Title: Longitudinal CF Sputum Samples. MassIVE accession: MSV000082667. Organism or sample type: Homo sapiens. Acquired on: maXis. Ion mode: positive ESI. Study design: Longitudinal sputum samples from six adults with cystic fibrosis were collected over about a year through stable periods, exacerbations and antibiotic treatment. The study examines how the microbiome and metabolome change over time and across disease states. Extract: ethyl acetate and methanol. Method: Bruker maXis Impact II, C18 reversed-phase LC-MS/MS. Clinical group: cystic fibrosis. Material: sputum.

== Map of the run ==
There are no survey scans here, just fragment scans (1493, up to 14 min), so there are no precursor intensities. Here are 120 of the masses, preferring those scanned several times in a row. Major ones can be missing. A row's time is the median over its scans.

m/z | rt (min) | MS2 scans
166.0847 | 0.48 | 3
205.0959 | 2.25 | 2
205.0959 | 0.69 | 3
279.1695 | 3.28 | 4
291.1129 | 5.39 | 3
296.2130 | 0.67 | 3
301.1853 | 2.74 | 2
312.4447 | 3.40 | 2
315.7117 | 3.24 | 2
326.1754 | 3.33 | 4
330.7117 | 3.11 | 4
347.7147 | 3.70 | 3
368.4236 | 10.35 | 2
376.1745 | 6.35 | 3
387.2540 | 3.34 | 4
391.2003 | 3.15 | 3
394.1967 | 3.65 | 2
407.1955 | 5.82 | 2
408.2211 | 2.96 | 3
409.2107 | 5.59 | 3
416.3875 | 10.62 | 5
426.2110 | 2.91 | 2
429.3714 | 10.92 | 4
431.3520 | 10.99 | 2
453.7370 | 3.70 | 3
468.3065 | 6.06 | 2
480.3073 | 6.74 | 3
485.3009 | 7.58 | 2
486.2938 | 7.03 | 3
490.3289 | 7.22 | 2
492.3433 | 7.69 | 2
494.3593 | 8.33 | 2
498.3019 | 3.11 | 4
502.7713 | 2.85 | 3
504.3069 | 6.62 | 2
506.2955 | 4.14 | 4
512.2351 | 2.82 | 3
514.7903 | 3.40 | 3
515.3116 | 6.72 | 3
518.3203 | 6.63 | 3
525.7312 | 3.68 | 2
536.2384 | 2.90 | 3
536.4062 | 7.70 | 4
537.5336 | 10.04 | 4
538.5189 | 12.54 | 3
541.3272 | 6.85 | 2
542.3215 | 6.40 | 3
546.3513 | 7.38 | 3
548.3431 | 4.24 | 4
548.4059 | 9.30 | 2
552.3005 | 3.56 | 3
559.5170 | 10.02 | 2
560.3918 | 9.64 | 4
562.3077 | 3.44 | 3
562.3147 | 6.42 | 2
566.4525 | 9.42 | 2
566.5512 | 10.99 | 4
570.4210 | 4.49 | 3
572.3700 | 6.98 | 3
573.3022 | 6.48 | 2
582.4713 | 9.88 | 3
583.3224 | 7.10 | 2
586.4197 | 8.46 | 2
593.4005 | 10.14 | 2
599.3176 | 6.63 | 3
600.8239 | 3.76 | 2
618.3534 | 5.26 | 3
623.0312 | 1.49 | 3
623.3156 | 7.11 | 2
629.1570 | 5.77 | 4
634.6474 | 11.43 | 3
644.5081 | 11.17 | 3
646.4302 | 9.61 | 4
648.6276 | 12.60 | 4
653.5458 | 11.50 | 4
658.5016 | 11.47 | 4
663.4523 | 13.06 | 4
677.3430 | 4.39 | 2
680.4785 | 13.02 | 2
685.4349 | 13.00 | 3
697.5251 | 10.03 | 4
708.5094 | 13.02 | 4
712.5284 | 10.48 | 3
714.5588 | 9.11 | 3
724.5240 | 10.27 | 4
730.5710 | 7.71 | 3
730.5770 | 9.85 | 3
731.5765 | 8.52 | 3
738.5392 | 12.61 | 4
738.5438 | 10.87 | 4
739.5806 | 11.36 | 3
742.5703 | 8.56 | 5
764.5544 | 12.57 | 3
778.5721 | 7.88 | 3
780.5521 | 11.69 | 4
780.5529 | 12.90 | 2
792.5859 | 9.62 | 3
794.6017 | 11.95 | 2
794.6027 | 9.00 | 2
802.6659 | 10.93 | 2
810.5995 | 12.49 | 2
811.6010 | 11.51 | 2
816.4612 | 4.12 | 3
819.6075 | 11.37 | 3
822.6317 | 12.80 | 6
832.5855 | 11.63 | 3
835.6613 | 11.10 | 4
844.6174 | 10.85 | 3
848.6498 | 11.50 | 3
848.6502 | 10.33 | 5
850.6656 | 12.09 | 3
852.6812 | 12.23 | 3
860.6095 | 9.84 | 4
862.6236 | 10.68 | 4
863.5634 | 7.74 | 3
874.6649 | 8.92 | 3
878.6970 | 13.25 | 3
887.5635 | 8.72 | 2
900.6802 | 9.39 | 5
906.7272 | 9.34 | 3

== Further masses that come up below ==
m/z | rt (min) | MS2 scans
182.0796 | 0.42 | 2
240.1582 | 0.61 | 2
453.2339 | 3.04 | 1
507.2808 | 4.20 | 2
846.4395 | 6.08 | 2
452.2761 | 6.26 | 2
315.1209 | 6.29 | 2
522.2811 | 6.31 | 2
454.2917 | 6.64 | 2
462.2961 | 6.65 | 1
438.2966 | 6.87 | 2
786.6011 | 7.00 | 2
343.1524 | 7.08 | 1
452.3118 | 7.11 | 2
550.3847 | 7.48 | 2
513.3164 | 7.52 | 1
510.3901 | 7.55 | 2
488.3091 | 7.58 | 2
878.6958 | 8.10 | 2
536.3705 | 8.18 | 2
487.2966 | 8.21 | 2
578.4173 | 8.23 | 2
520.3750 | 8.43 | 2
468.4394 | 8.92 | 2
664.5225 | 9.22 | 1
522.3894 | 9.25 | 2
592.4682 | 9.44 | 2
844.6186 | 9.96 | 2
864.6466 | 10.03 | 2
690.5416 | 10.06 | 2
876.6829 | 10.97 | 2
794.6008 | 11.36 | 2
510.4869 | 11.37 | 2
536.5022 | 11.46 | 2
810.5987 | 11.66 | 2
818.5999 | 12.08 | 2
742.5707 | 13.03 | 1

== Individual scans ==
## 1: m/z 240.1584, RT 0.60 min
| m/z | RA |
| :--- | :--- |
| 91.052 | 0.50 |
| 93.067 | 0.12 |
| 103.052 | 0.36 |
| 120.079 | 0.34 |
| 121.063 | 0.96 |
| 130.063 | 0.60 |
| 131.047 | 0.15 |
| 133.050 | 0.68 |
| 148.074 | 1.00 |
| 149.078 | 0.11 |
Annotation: [M+H]+ of Salbutamol (C13H21NO3); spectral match. CC(C)(C)NCC(O)c1ccc(O)c(CO)c1. Class: Benzene and substituted derivatives.
Peaks: 131.047: C9H7O+; 130.063: C9H8N+; 121.063: C8H9O+ (loss of C5H13NO2); 120.079: C8H10N+ (loss of C5H12O3); 103.052: C8H7+

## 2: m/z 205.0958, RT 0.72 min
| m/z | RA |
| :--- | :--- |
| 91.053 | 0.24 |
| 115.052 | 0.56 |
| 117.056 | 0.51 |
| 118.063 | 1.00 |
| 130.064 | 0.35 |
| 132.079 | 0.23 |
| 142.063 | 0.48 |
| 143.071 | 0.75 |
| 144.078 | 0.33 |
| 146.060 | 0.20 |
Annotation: C11H12N2O2, seen as [M+H]+. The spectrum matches Tryptophan, NC(Cc1c[nH]c2ccccc12)C(=O)O (MSI level 2). No standard was run, so an isomer is possible.
Peaks: 146.060: C9H8NO+ (loss of C2H5NO); 143.071: C10H9N+•; 142.063: C10H8N+ (loss of CH5NO2); 132.079: C9H10N+ (*Cc1c[nH]c2ccccc12); 130.064: C9H8N+ indolylmethyl (quinolinium); 118.063: C8H8N+ (*c1c[nH]c2ccccc12); 117.056: C8H7N+•; 115.052: C9H7+ (loss of C2H6N2O2); 91.053: C7H7+ (loss of C4H6N2O2)

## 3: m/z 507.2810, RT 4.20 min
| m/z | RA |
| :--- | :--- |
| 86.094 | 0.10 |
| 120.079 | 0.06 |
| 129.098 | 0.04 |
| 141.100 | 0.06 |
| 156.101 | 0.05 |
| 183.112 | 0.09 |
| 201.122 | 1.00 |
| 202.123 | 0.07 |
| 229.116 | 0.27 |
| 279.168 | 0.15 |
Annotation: [M+H]+ of C25H38N4O7; a weak lead is CC(C)CC(NC(=O)C(NC(=O)C(N)CCC(=O)O)C(C)C)C(=O)NC(Cc1ccccc1)C(=O)O or something close to it. Class: Polypeptides.
Peaks: 279.168: C15H23N2O3+; 229.116: C10H17N2O4+; 201.122: C9H17N2O3+; 183.112: C9H15N2O2+; 156.101: C8H14NO2+; 120.079: C8H10N+

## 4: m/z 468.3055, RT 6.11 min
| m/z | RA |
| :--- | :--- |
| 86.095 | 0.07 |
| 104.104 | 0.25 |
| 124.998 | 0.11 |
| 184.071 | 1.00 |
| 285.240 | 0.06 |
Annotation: [M+H]+ of LPC 14:0, C22H46NO7P; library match, given at the level the spectrum supports. Belongs to lysophosphatidylcholine.
Peaks: 285.240: C17H33O3+ (loss of C5H14NO4P); 184.071: C5H15NO4P+; 124.998: C2H6O4P+; 86.095: C5H12N+

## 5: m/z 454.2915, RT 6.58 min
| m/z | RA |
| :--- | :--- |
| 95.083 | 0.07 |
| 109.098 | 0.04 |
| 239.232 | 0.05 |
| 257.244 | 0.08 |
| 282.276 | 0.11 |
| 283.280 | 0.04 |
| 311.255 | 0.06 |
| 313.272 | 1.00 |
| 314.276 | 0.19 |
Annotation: Level 3: LPE 16:0 | C21H44NO7P | [M+H]+. The spectrum gives chain length, not branching or attachment site.
Peaks: 313.272: C19H37O3+ (loss of C2H8NO4P); 311.255: C19H35O3+; 282.276: C18H36NO+ (loss of C3H9O6P); 257.244: C16H33O2+ (loss of C5H12NO5P)

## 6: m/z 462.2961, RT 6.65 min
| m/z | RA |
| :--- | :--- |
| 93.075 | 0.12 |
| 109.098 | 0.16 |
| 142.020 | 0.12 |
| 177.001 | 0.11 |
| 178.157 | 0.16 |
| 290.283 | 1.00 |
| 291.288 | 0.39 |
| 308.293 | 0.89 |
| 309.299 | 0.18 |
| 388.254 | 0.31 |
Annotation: Probably LPE O-18:3, C23H44NO6P, as [M+H]+.
Peaks: 308.293: C20H38NO+ (loss of C3H7O5P); 290.283: C20H36N+ (loss of C3H9O6P); 178.157: C12H20N+

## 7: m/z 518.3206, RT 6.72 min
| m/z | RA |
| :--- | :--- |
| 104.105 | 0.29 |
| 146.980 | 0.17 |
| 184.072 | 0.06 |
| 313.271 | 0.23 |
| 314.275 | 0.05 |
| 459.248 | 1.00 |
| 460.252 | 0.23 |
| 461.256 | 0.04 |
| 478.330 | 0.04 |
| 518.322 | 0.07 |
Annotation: Tentative: LPC 16:0 (C24H50NO7P, [M+Na]+). The spectrum gives chain length, not branching or attachment site.
Peaks: 518.322: C24H50NNaO7P+ (precursor); 459.248: C21H41NaO7P+ (loss of C3H9N); 313.271: C19H37O3+; 146.980: C2H5NaO4P+; 104.105: C5H14NO+

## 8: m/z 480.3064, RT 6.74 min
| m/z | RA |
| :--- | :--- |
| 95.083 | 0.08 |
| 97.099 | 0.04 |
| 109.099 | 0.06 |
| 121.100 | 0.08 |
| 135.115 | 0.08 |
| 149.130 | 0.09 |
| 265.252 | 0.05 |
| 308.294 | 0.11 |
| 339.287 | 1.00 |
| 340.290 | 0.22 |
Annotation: [M+H]+ of LPE 18:1, C23H46NO7P (rule-based lipid annotation). Double-bond position and branching are not determined.
Peaks: 339.287: C21H39O3+ (loss of C2H8NO4P); 308.294: C20H38NO+ (loss of C3H9O6P); 265.252: C18H33O+; 149.130: C11H17+; 135.115: C10H15+; 121.100: C9H13+

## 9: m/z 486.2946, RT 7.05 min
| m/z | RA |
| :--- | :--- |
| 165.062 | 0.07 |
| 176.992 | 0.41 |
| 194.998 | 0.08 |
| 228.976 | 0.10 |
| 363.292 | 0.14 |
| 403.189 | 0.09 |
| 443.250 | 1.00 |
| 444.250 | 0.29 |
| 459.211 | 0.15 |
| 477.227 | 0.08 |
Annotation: Tentatively the lipid LPE O-18:2 (C23H46NO6P, [M+Na]+).
Peaks: 443.250: C21H41NaO6P+ (loss of C2H5N); 176.992: C3H7NaO5P+

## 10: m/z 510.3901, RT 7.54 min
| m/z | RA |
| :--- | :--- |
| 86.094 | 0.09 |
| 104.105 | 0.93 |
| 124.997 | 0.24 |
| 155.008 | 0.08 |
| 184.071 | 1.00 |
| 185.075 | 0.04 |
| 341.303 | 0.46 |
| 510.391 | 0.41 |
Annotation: Tentative: LPC O-18:0 (C26H56NO6P, [M+H]+). The spectrum gives chain length, not branching or attachment site.
Peaks: 510.391: C26H57NO6P+ (precursor); 184.071: C5H15NO4P+; 104.105: C5H14NO+

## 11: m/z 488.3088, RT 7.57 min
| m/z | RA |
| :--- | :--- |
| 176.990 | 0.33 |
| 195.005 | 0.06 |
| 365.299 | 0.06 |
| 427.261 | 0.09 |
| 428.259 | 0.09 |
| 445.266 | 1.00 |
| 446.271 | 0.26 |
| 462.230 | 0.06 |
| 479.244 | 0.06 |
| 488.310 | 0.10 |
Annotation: Probably LPE O-18:1, C23H48NO6P, as [M+Na]+.
Peaks: 488.310: C23H48NNaO6P+ (precursor); 445.266: C21H43NaO6P+ (loss of C2H5N); 365.299: C21H42NaO3+ (loss of C2H6NO3P); 176.990: C3H7NaO5P+

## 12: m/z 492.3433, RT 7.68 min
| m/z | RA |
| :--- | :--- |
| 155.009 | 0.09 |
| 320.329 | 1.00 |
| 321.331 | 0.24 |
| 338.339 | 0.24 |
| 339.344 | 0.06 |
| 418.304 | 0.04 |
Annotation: Probably LPE O-20:2, C25H50NO6P, as [M+H]+.
Peaks: 418.304: C22H45NO4P+ (loss of C3H6O2); 338.339: C22H44NO+ (loss of C3H7O5P); 320.329: C22H42N+ (loss of C3H9O6P); 155.009: C3H8O5P+

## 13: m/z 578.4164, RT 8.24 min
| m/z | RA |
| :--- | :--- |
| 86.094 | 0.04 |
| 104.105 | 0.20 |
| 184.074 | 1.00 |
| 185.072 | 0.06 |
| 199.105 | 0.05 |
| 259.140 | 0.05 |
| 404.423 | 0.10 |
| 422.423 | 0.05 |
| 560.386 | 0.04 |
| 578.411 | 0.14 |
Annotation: Level 3: LPC 22:1 | C30H60NO7P | [M+H]+.
Peaks: 578.411: C30H61NO7P+ (precursor); 404.423: C28H54N+ (loss of C2H7O7P); 104.105: C5H14NO+

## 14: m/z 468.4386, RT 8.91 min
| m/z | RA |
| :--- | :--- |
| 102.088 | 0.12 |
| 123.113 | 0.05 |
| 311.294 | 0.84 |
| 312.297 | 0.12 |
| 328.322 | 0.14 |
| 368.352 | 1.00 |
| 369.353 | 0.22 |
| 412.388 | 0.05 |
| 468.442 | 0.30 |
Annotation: [M+H]+ of C29H57NO3; a weak lead is CCCCCCCCCCCCCCCCCC(=O)OCCN1C(C)(C)CC(O)CC1(C)C or something close to it. Class: Fatty Acyls. A better scan would help confirm this.
Peaks: 468.442: C29H58NO3+ (precursor); 368.352: C23H46NO2+ (loss of C6H12O); 311.294: C20H39O2+ (loss of C9H19NO)

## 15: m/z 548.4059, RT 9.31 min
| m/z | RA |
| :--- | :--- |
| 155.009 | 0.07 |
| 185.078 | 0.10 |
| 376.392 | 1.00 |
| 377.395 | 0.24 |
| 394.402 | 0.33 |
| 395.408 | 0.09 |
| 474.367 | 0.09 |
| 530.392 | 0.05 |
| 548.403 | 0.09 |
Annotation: Probably LPE O-24:2, C29H58NO6P, as [M+H]+.
Peaks: 548.403: C29H59NO6P+ (precursor); 530.392: C29H57NO5P+ (loss of H2O); 474.367: C26H53NO4P+ (loss of C3H6O2); 394.402: C26H52NO+ (loss of C3H7O5P); 376.392: C26H50N+ (loss of C3H9O6P); 155.009: C3H8O5P+

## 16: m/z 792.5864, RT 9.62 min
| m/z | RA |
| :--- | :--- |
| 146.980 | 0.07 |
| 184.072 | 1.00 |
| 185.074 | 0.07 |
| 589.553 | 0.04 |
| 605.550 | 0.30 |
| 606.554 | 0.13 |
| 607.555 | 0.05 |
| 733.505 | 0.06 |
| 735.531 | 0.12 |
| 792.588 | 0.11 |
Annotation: Tentatively the lipid PC O-38:6 (C46H82NO7P, [M+H]+). A better scan would help confirm this.
Peaks: 792.588: C46H83NO7P+ (precursor); 735.531: C43H76O7P+ (loss of C3H7N); 605.550: C42H71NO+•; 589.553: C39H73O3+; 184.072: C5H15NO4P+

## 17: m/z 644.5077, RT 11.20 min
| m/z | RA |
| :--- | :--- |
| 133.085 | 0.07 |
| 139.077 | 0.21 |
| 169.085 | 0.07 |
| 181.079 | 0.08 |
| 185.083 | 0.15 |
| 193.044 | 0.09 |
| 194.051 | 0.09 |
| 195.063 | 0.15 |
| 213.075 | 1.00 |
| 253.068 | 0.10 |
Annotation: Tentatively the lipid HexCer 30:1;O2 (C36H69NO8, [M+H]+). A better scan would help confirm this.
Peaks: 253.068: C12H13O6+; 213.075: C10H13O5+; 195.063: C10H11O4+; 185.083: C12H11NO+•; 169.085: C9H13O3+

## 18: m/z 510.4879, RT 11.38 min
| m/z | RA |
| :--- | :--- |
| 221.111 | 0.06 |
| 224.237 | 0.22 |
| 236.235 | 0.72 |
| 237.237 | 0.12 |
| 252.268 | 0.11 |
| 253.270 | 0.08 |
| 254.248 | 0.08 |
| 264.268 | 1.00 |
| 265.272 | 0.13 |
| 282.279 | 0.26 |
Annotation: Cer 32:1;O2, C32H63NO3, [M+H]+; ceramide by its class-specific fragments. Only the total of carbons and double bonds is known.
Peaks: 252.268: C17H34N+; 236.235: C16H30N+

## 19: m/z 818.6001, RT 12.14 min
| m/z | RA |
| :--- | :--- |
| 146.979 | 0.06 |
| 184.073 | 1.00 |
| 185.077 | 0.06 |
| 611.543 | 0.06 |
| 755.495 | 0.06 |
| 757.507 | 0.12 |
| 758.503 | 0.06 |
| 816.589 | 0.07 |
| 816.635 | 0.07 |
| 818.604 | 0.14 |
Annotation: Probably PC O-40:7, C48H84NO7P, as [M+H]+.

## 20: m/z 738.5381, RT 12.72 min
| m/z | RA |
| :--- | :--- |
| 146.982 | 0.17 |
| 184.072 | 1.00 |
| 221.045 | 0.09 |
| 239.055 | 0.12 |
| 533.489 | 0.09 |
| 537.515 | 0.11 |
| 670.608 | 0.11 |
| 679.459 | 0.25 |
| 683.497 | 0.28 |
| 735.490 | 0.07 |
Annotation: Probably PC O-34:5, C42H76NO7P, as [M+H]+.
Peaks: 683.497: C39H72O7P+ (loss of C3H5N); 679.459: C39H68O7P+ (loss of C3H9N); 533.489: C35H65O3+; 239.055: C14H9NO3+•; 184.072: C5H15NO4P+

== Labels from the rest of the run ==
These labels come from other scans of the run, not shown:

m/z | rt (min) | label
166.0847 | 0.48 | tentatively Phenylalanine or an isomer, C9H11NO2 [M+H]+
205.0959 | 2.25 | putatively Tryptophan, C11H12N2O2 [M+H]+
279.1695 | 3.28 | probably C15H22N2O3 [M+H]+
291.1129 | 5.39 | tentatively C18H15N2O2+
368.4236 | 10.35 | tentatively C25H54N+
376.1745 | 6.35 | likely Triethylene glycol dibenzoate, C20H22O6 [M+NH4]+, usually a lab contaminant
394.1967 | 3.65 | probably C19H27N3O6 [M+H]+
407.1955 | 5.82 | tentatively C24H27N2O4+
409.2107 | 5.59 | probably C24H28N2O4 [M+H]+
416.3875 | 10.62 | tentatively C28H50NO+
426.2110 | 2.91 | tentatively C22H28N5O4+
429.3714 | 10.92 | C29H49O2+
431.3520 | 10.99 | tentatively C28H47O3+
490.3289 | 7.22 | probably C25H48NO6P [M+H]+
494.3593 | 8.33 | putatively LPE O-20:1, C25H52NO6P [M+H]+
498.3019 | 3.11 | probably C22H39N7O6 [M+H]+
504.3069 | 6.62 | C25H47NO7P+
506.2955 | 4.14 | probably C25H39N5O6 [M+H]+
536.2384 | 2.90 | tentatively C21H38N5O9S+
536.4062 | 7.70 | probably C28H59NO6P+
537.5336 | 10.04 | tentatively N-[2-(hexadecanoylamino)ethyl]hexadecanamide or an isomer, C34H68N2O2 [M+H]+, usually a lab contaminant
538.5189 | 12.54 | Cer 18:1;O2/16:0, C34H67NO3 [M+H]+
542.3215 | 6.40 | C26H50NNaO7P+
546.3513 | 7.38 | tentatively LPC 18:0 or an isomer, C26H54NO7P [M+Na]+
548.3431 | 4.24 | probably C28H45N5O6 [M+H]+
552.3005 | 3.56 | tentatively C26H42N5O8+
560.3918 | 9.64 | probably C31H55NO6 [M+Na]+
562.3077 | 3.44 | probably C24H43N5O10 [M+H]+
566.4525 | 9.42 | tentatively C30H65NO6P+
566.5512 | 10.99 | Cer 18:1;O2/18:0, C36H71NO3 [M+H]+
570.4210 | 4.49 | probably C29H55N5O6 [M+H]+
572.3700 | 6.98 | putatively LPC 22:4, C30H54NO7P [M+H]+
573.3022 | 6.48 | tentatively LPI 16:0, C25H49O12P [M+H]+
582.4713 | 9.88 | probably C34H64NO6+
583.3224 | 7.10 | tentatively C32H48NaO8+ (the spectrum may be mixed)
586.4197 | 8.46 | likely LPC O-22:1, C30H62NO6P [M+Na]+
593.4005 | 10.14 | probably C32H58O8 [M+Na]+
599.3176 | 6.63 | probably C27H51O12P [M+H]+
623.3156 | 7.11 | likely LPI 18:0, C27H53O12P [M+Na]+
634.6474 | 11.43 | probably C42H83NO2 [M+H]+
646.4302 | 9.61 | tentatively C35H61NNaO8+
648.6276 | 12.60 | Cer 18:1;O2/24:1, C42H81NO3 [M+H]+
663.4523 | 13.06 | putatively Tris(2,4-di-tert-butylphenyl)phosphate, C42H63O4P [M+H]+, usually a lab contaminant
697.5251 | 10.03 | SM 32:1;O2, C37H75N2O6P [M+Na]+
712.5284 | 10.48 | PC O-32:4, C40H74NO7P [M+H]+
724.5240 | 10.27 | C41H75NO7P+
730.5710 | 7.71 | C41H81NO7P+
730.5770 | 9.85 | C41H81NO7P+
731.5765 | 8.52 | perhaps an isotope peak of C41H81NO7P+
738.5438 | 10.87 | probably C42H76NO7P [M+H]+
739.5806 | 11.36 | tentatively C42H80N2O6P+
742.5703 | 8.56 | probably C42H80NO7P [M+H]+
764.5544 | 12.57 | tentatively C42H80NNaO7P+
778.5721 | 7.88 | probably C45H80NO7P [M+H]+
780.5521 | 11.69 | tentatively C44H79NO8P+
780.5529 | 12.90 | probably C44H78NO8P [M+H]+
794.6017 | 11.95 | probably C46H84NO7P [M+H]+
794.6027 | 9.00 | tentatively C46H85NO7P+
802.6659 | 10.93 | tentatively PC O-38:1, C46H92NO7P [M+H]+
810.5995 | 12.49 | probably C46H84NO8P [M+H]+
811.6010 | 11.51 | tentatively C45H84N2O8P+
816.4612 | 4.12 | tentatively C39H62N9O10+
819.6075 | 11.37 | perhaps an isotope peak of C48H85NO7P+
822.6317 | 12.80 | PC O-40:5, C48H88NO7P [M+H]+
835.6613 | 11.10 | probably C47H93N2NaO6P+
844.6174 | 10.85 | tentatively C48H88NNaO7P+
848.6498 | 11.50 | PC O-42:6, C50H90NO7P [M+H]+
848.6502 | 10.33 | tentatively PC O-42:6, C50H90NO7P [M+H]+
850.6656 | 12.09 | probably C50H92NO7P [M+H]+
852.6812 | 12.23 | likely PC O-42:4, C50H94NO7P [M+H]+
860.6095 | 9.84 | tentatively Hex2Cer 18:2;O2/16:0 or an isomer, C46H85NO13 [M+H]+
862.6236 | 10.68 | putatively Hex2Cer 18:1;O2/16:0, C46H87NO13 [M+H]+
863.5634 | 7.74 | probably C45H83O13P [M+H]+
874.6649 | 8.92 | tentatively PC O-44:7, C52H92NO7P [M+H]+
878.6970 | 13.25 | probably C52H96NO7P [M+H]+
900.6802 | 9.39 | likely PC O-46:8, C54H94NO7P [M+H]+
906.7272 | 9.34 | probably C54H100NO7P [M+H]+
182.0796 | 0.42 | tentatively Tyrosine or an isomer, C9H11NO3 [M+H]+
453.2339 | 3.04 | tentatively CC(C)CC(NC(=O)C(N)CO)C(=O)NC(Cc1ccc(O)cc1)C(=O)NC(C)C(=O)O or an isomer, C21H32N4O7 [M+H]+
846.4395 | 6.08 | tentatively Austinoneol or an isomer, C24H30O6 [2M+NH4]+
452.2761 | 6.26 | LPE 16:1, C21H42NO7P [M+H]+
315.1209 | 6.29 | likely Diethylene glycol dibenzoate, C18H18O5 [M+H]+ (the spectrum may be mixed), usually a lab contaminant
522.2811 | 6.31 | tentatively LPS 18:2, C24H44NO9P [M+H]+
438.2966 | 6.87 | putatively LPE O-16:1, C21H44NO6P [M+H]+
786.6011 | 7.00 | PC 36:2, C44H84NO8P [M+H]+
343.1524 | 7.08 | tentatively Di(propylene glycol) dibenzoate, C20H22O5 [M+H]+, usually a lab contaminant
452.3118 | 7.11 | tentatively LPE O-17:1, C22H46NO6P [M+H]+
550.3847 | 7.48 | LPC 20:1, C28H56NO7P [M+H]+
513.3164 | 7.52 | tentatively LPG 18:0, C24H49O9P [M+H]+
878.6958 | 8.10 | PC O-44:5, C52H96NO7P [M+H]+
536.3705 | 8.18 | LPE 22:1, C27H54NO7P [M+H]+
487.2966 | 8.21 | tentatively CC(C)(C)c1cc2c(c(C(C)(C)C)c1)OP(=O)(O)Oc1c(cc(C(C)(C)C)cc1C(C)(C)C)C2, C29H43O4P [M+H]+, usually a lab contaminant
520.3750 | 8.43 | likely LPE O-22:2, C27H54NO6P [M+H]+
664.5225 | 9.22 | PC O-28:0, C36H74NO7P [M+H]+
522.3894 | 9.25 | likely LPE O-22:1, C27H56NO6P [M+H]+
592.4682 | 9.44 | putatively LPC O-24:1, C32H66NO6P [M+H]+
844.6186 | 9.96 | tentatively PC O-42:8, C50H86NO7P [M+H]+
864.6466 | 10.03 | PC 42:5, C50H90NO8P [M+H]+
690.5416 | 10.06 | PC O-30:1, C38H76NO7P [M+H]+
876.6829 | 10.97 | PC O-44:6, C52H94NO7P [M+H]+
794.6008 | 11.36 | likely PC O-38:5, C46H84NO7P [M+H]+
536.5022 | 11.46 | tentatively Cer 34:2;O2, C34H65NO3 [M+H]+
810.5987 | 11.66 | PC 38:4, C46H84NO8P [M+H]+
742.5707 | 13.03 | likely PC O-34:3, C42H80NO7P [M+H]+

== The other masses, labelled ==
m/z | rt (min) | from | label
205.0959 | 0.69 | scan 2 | putatively Tryptophan, C11H12N2O2 [M+H]+
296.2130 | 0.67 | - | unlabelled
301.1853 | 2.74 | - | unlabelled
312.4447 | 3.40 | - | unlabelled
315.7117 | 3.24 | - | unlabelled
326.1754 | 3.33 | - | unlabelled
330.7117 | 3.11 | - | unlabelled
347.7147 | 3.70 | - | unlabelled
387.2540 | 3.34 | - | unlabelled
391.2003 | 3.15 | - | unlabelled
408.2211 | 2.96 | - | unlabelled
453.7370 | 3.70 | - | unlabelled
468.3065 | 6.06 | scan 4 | putatively LPC 14:0, C22H46NO7P [M+H]+
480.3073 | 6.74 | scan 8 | LPE 18:1, C23H46NO7P [M+H]+
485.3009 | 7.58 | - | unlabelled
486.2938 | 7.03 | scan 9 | tentatively LPE O-18:2, C23H46NO6P [M+Na]+
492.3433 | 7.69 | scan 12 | likely LPE O-20:2, C25H50NO6P [M+H]+
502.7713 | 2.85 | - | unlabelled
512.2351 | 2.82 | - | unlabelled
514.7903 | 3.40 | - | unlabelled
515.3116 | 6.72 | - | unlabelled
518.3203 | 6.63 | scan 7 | tentatively LPC 16:0 or an isomer, C24H50NO7P [M+Na]+
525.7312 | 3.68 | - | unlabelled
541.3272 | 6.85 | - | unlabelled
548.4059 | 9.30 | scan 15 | likely LPE O-24:2, C29H58NO6P [M+H]+
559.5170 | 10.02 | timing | probably [M+Na]+ of the molecule that gives 537.5336 (tentatively N-[2-(hexadecanoylamino)ethyl]hexadecanamide or an isomer), usually a lab contaminant
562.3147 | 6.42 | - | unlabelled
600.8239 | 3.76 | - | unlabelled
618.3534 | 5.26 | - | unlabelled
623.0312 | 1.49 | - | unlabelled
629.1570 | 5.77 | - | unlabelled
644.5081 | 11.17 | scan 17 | tentatively HexCer 30:1;O2, C36H69NO8 [M+H]+
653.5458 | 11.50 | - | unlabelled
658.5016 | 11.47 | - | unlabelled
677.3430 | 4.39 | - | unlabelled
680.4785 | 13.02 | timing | probably [M+NH4]+ of the molecule that gives 663.4523 (putatively Tris(2,4-di-tert-butylphenyl)phosphate), usually a lab contaminant
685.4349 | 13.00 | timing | probably [M+Na]+ of the molecule that gives 663.4523 (putatively Tris(2,4-di-tert-butylphenyl)phosphate), usually a lab contaminant
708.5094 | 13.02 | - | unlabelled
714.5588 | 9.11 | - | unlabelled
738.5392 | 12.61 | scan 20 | likely PC O-34:5, C42H76NO7P [M+H]+
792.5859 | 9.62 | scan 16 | tentatively PC O-38:6, C46H82NO7P [M+H]+
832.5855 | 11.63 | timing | probably [M+Na]+ of the molecule that gives 810.5987 (PC 38:4)
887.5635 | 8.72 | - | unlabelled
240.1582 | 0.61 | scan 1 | putatively Salbutamol, C13H21NO3 [M+H]+
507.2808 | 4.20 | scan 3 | tentatively CC(C)CC(NC(=O)C(NC(=O)C(N)CCC(=O)O)C(C)C)C(=O)NC(Cc1ccccc1)C(=O)O or an isomer, C25H38N4O7 [M+H]+
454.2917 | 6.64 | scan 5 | LPE 16:0, C21H44NO7P [M+H]+
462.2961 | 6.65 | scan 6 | likely LPE O-18:3, C23H44NO6P [M+H]+
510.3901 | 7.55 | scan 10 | tentatively LPC O-18:0 or an isomer, C26H56NO6P [M+H]+
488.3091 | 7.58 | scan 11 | likely LPE O-18:1, C23H48NO6P [M+Na]+
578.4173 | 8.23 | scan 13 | LPC 22:1, C30H60NO7P [M+H]+
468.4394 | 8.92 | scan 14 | tentatively CCCCCCCCCCCCCCCCCC(=O)OCCN1C(C)(C)CC(O)CC1(C)C or an isomer, C29H57NO3 [M+H]+, usually a lab contaminant
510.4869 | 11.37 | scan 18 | Cer 32:1;O2, C32H63NO3 [M+H]+
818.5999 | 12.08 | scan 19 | likely PC O-40:7, C48H84NO7P [M+H]+

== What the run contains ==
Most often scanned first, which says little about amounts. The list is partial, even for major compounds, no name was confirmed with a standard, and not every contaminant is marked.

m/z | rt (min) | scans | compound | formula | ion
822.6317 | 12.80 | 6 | PC O-40:5 | C48H88NO7P | [M+H]+
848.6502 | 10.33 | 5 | tentatively PC O-42:6 | C50H90NO7P | [M+H]+
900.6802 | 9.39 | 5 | likely PC O-46:8 | C54H94NO7P | [M+H]+
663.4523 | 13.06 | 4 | putatively Tris(2,4-di-tert-butylphenyl)phosphate, usually a lab contaminant | C42H63O4P | [M+H]+
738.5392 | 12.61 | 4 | likely PC O-34:5 | C42H76NO7P | [M+H]+
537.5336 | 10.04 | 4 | tentatively N-[2-(hexadecanoylamino)ethyl]hexadecanamide or an isomer, usually a lab contaminant | C34H68N2O2 | [M+H]+
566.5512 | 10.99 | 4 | Cer 18:1;O2/18:0 | C36H71NO3 | [M+H]+
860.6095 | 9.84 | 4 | tentatively Hex2Cer 18:2;O2/16:0 or an isomer | C46H85NO13 | [M+H]+
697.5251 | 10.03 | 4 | SM 32:1;O2 | C37H75N2O6P | [M+Na]+
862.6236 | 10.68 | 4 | putatively Hex2Cer 18:1;O2/16:0 | C46H87NO13 | [M+H]+
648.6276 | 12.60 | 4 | Cer 18:1;O2/24:1 | C42H81NO3 | [M+H]+
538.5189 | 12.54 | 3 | Cer 18:1;O2/16:0 | C34H67NO3 | [M+H]+
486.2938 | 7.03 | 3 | tentatively LPE O-18:2 | C23H46NO6P | [M+Na]+
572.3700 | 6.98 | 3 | putatively LPC 22:4 | C30H54NO7P | [M+H]+
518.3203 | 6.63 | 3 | tentatively LPC 16:0 or an isomer | C24H50NO7P | [M+Na]+
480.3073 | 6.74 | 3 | LPE 18:1 | C23H46NO7P | [M+H]+
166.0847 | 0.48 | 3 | tentatively Phenylalanine or an isomer | C9H11NO2 | [M+H]+
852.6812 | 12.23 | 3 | likely PC O-42:4 | C50H94NO7P | [M+H]+
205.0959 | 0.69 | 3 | putatively Tryptophan | C11H12N2O2 | [M+H]+
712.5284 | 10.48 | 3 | PC O-32:4 | C40H74NO7P | [M+H]+
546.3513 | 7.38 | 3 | tentatively LPC 18:0 or an isomer | C26H54NO7P | [M+Na]+
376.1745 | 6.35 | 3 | likely Triethylene glycol dibenzoate, usually a lab contaminant | C20H22O6 | [M+NH4]+
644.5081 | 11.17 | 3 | tentatively HexCer 30:1;O2 | C36H69NO8 | [M+H]+
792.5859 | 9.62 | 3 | tentatively PC O-38:6 | C46H82NO7P | [M+H]+
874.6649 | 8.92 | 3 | tentatively PC O-44:7 | C52H92NO7P | [M+H]+
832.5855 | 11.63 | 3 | PC 38:4 | C46H84NO8P | probably [M+Na]+
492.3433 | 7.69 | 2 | likely LPE O-20:2 | C25H50NO6P | [M+H]+
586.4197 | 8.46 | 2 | likely LPC O-22:1 | C30H62NO6P | [M+Na]+
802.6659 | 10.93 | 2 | tentatively PC O-38:1 | C46H92NO7P | [M+H]+
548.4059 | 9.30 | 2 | likely LPE O-24:2 | C29H58NO6P | [M+H]+
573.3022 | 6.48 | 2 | tentatively LPI 16:0 | C25H49O12P | [M+H]+
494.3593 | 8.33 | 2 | putatively LPE O-20:1 | C25H52NO6P | [M+H]+
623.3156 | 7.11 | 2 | likely LPI 18:0 | C27H53O12P | [M+Na]+
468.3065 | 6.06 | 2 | putatively LPC 14:0 | C22H46NO7P | [M+H]+
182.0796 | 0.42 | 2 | tentatively Tyrosine or an isomer | C9H11NO3 | [M+H]+
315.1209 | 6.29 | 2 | likely Diethylene glycol dibenzoate (the spectrum may be mixed), usually a lab contaminant | C18H18O5 | [M+H]+
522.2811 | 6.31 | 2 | tentatively LPS 18:2 | C24H44NO9P | [M+H]+
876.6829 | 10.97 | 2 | PC O-44:6 | C52H94NO7P | [M+H]+
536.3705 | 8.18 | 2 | LPE 22:1 | C27H54NO7P | [M+H]+
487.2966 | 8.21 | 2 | tentatively CC(C)(C)c1cc2c(c(C(C)(C)C)c1)OP(=O)(O)Oc1c(cc(C(C)(C)C)cc1C(C)(C)C)C2, usually a lab contaminant | C29H43O4P | [M+H]+
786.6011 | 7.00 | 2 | PC 36:2 | C44H84NO8P | [M+H]+
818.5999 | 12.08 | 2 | likely PC O-40:7 | C48H84NO7P | [M+H]+
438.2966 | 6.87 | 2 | putatively LPE O-16:1 | C21H44NO6P | [M+H]+
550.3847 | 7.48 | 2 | LPC 20:1 | C28H56NO7P | [M+H]+
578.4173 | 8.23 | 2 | LPC 22:1 | C30H60NO7P | [M+H]+
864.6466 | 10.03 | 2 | PC 42:5 | C50H90NO8P | [M+H]+
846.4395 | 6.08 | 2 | tentatively Austinoneol or an isomer | C24H30O6 | [2M+NH4]+
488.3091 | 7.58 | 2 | likely LPE O-18:1 | C23H48NO6P | [M+Na]+
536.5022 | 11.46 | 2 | tentatively Cer 34:2;O2 | C34H65NO3 | [M+H]+
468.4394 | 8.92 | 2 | tentatively CCCCCCCCCCCCCCCCCC(=O)OCCN1C(C)(C)CC(O)CC1(C)C or an isomer, usually a lab contaminant | C29H57NO3 | [M+H]+
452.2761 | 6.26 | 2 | LPE 16:1 | C21H42NO7P | [M+H]+
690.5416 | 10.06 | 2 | PC O-30:1 | C38H76NO7P | [M+H]+
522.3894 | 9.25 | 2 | likely LPE O-22:1 | C27H56NO6P | [M+H]+
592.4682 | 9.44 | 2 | putatively LPC O-24:1 | C32H66NO6P | [M+H]+
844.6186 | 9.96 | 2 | tentatively PC O-42:8 | C50H86NO7P | [M+H]+
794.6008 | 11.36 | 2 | likely PC O-38:5 | C46H84NO7P | [M+H]+
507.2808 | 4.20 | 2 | tentatively CC(C)CC(NC(=O)C(NC(=O)C(N)CCC(=O)O)C(C)C)C(=O)NC(Cc1ccccc1)C(=O)O or an isomer | C25H38N4O7 | [M+H]+
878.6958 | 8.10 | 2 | PC O-44:5 | C52H96NO7P | [M+H]+
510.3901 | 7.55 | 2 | tentatively LPC O-18:0 or an isomer | C26H56NO6P | [M+H]+
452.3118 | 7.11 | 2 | tentatively LPE O-17:1 | C22H46NO6P | [M+H]+
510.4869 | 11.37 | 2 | Cer 32:1;O2 | C32H63NO3 | [M+H]+
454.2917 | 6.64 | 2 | LPE 16:0 | C21H44NO7P | [M+H]+
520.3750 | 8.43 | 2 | likely LPE O-22:2 | C27H54NO6P | [M+H]+
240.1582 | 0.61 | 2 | putatively Salbutamol | C13H21NO3 | [M+H]+
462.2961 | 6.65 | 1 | likely LPE O-18:3 | C23H44NO6P | [M+H]+
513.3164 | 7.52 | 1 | tentatively LPG 18:0 | C24H49O9P | [M+H]+
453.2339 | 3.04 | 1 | tentatively CC(C)CC(NC(=O)C(N)CO)C(=O)NC(Cc1ccc(O)cc1)C(=O)NC(C)C(=O)O or an isomer | C21H32N4O7 | [M+H]+
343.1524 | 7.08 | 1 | tentatively Di(propylene glycol) dibenzoate, usually a lab contaminant | C20H22O5 | [M+H]+
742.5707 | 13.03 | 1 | likely PC O-34:3 | C42H80NO7P | [M+H]+
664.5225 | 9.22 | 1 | PC O-28:0 | C36H74NO7P | [M+H]+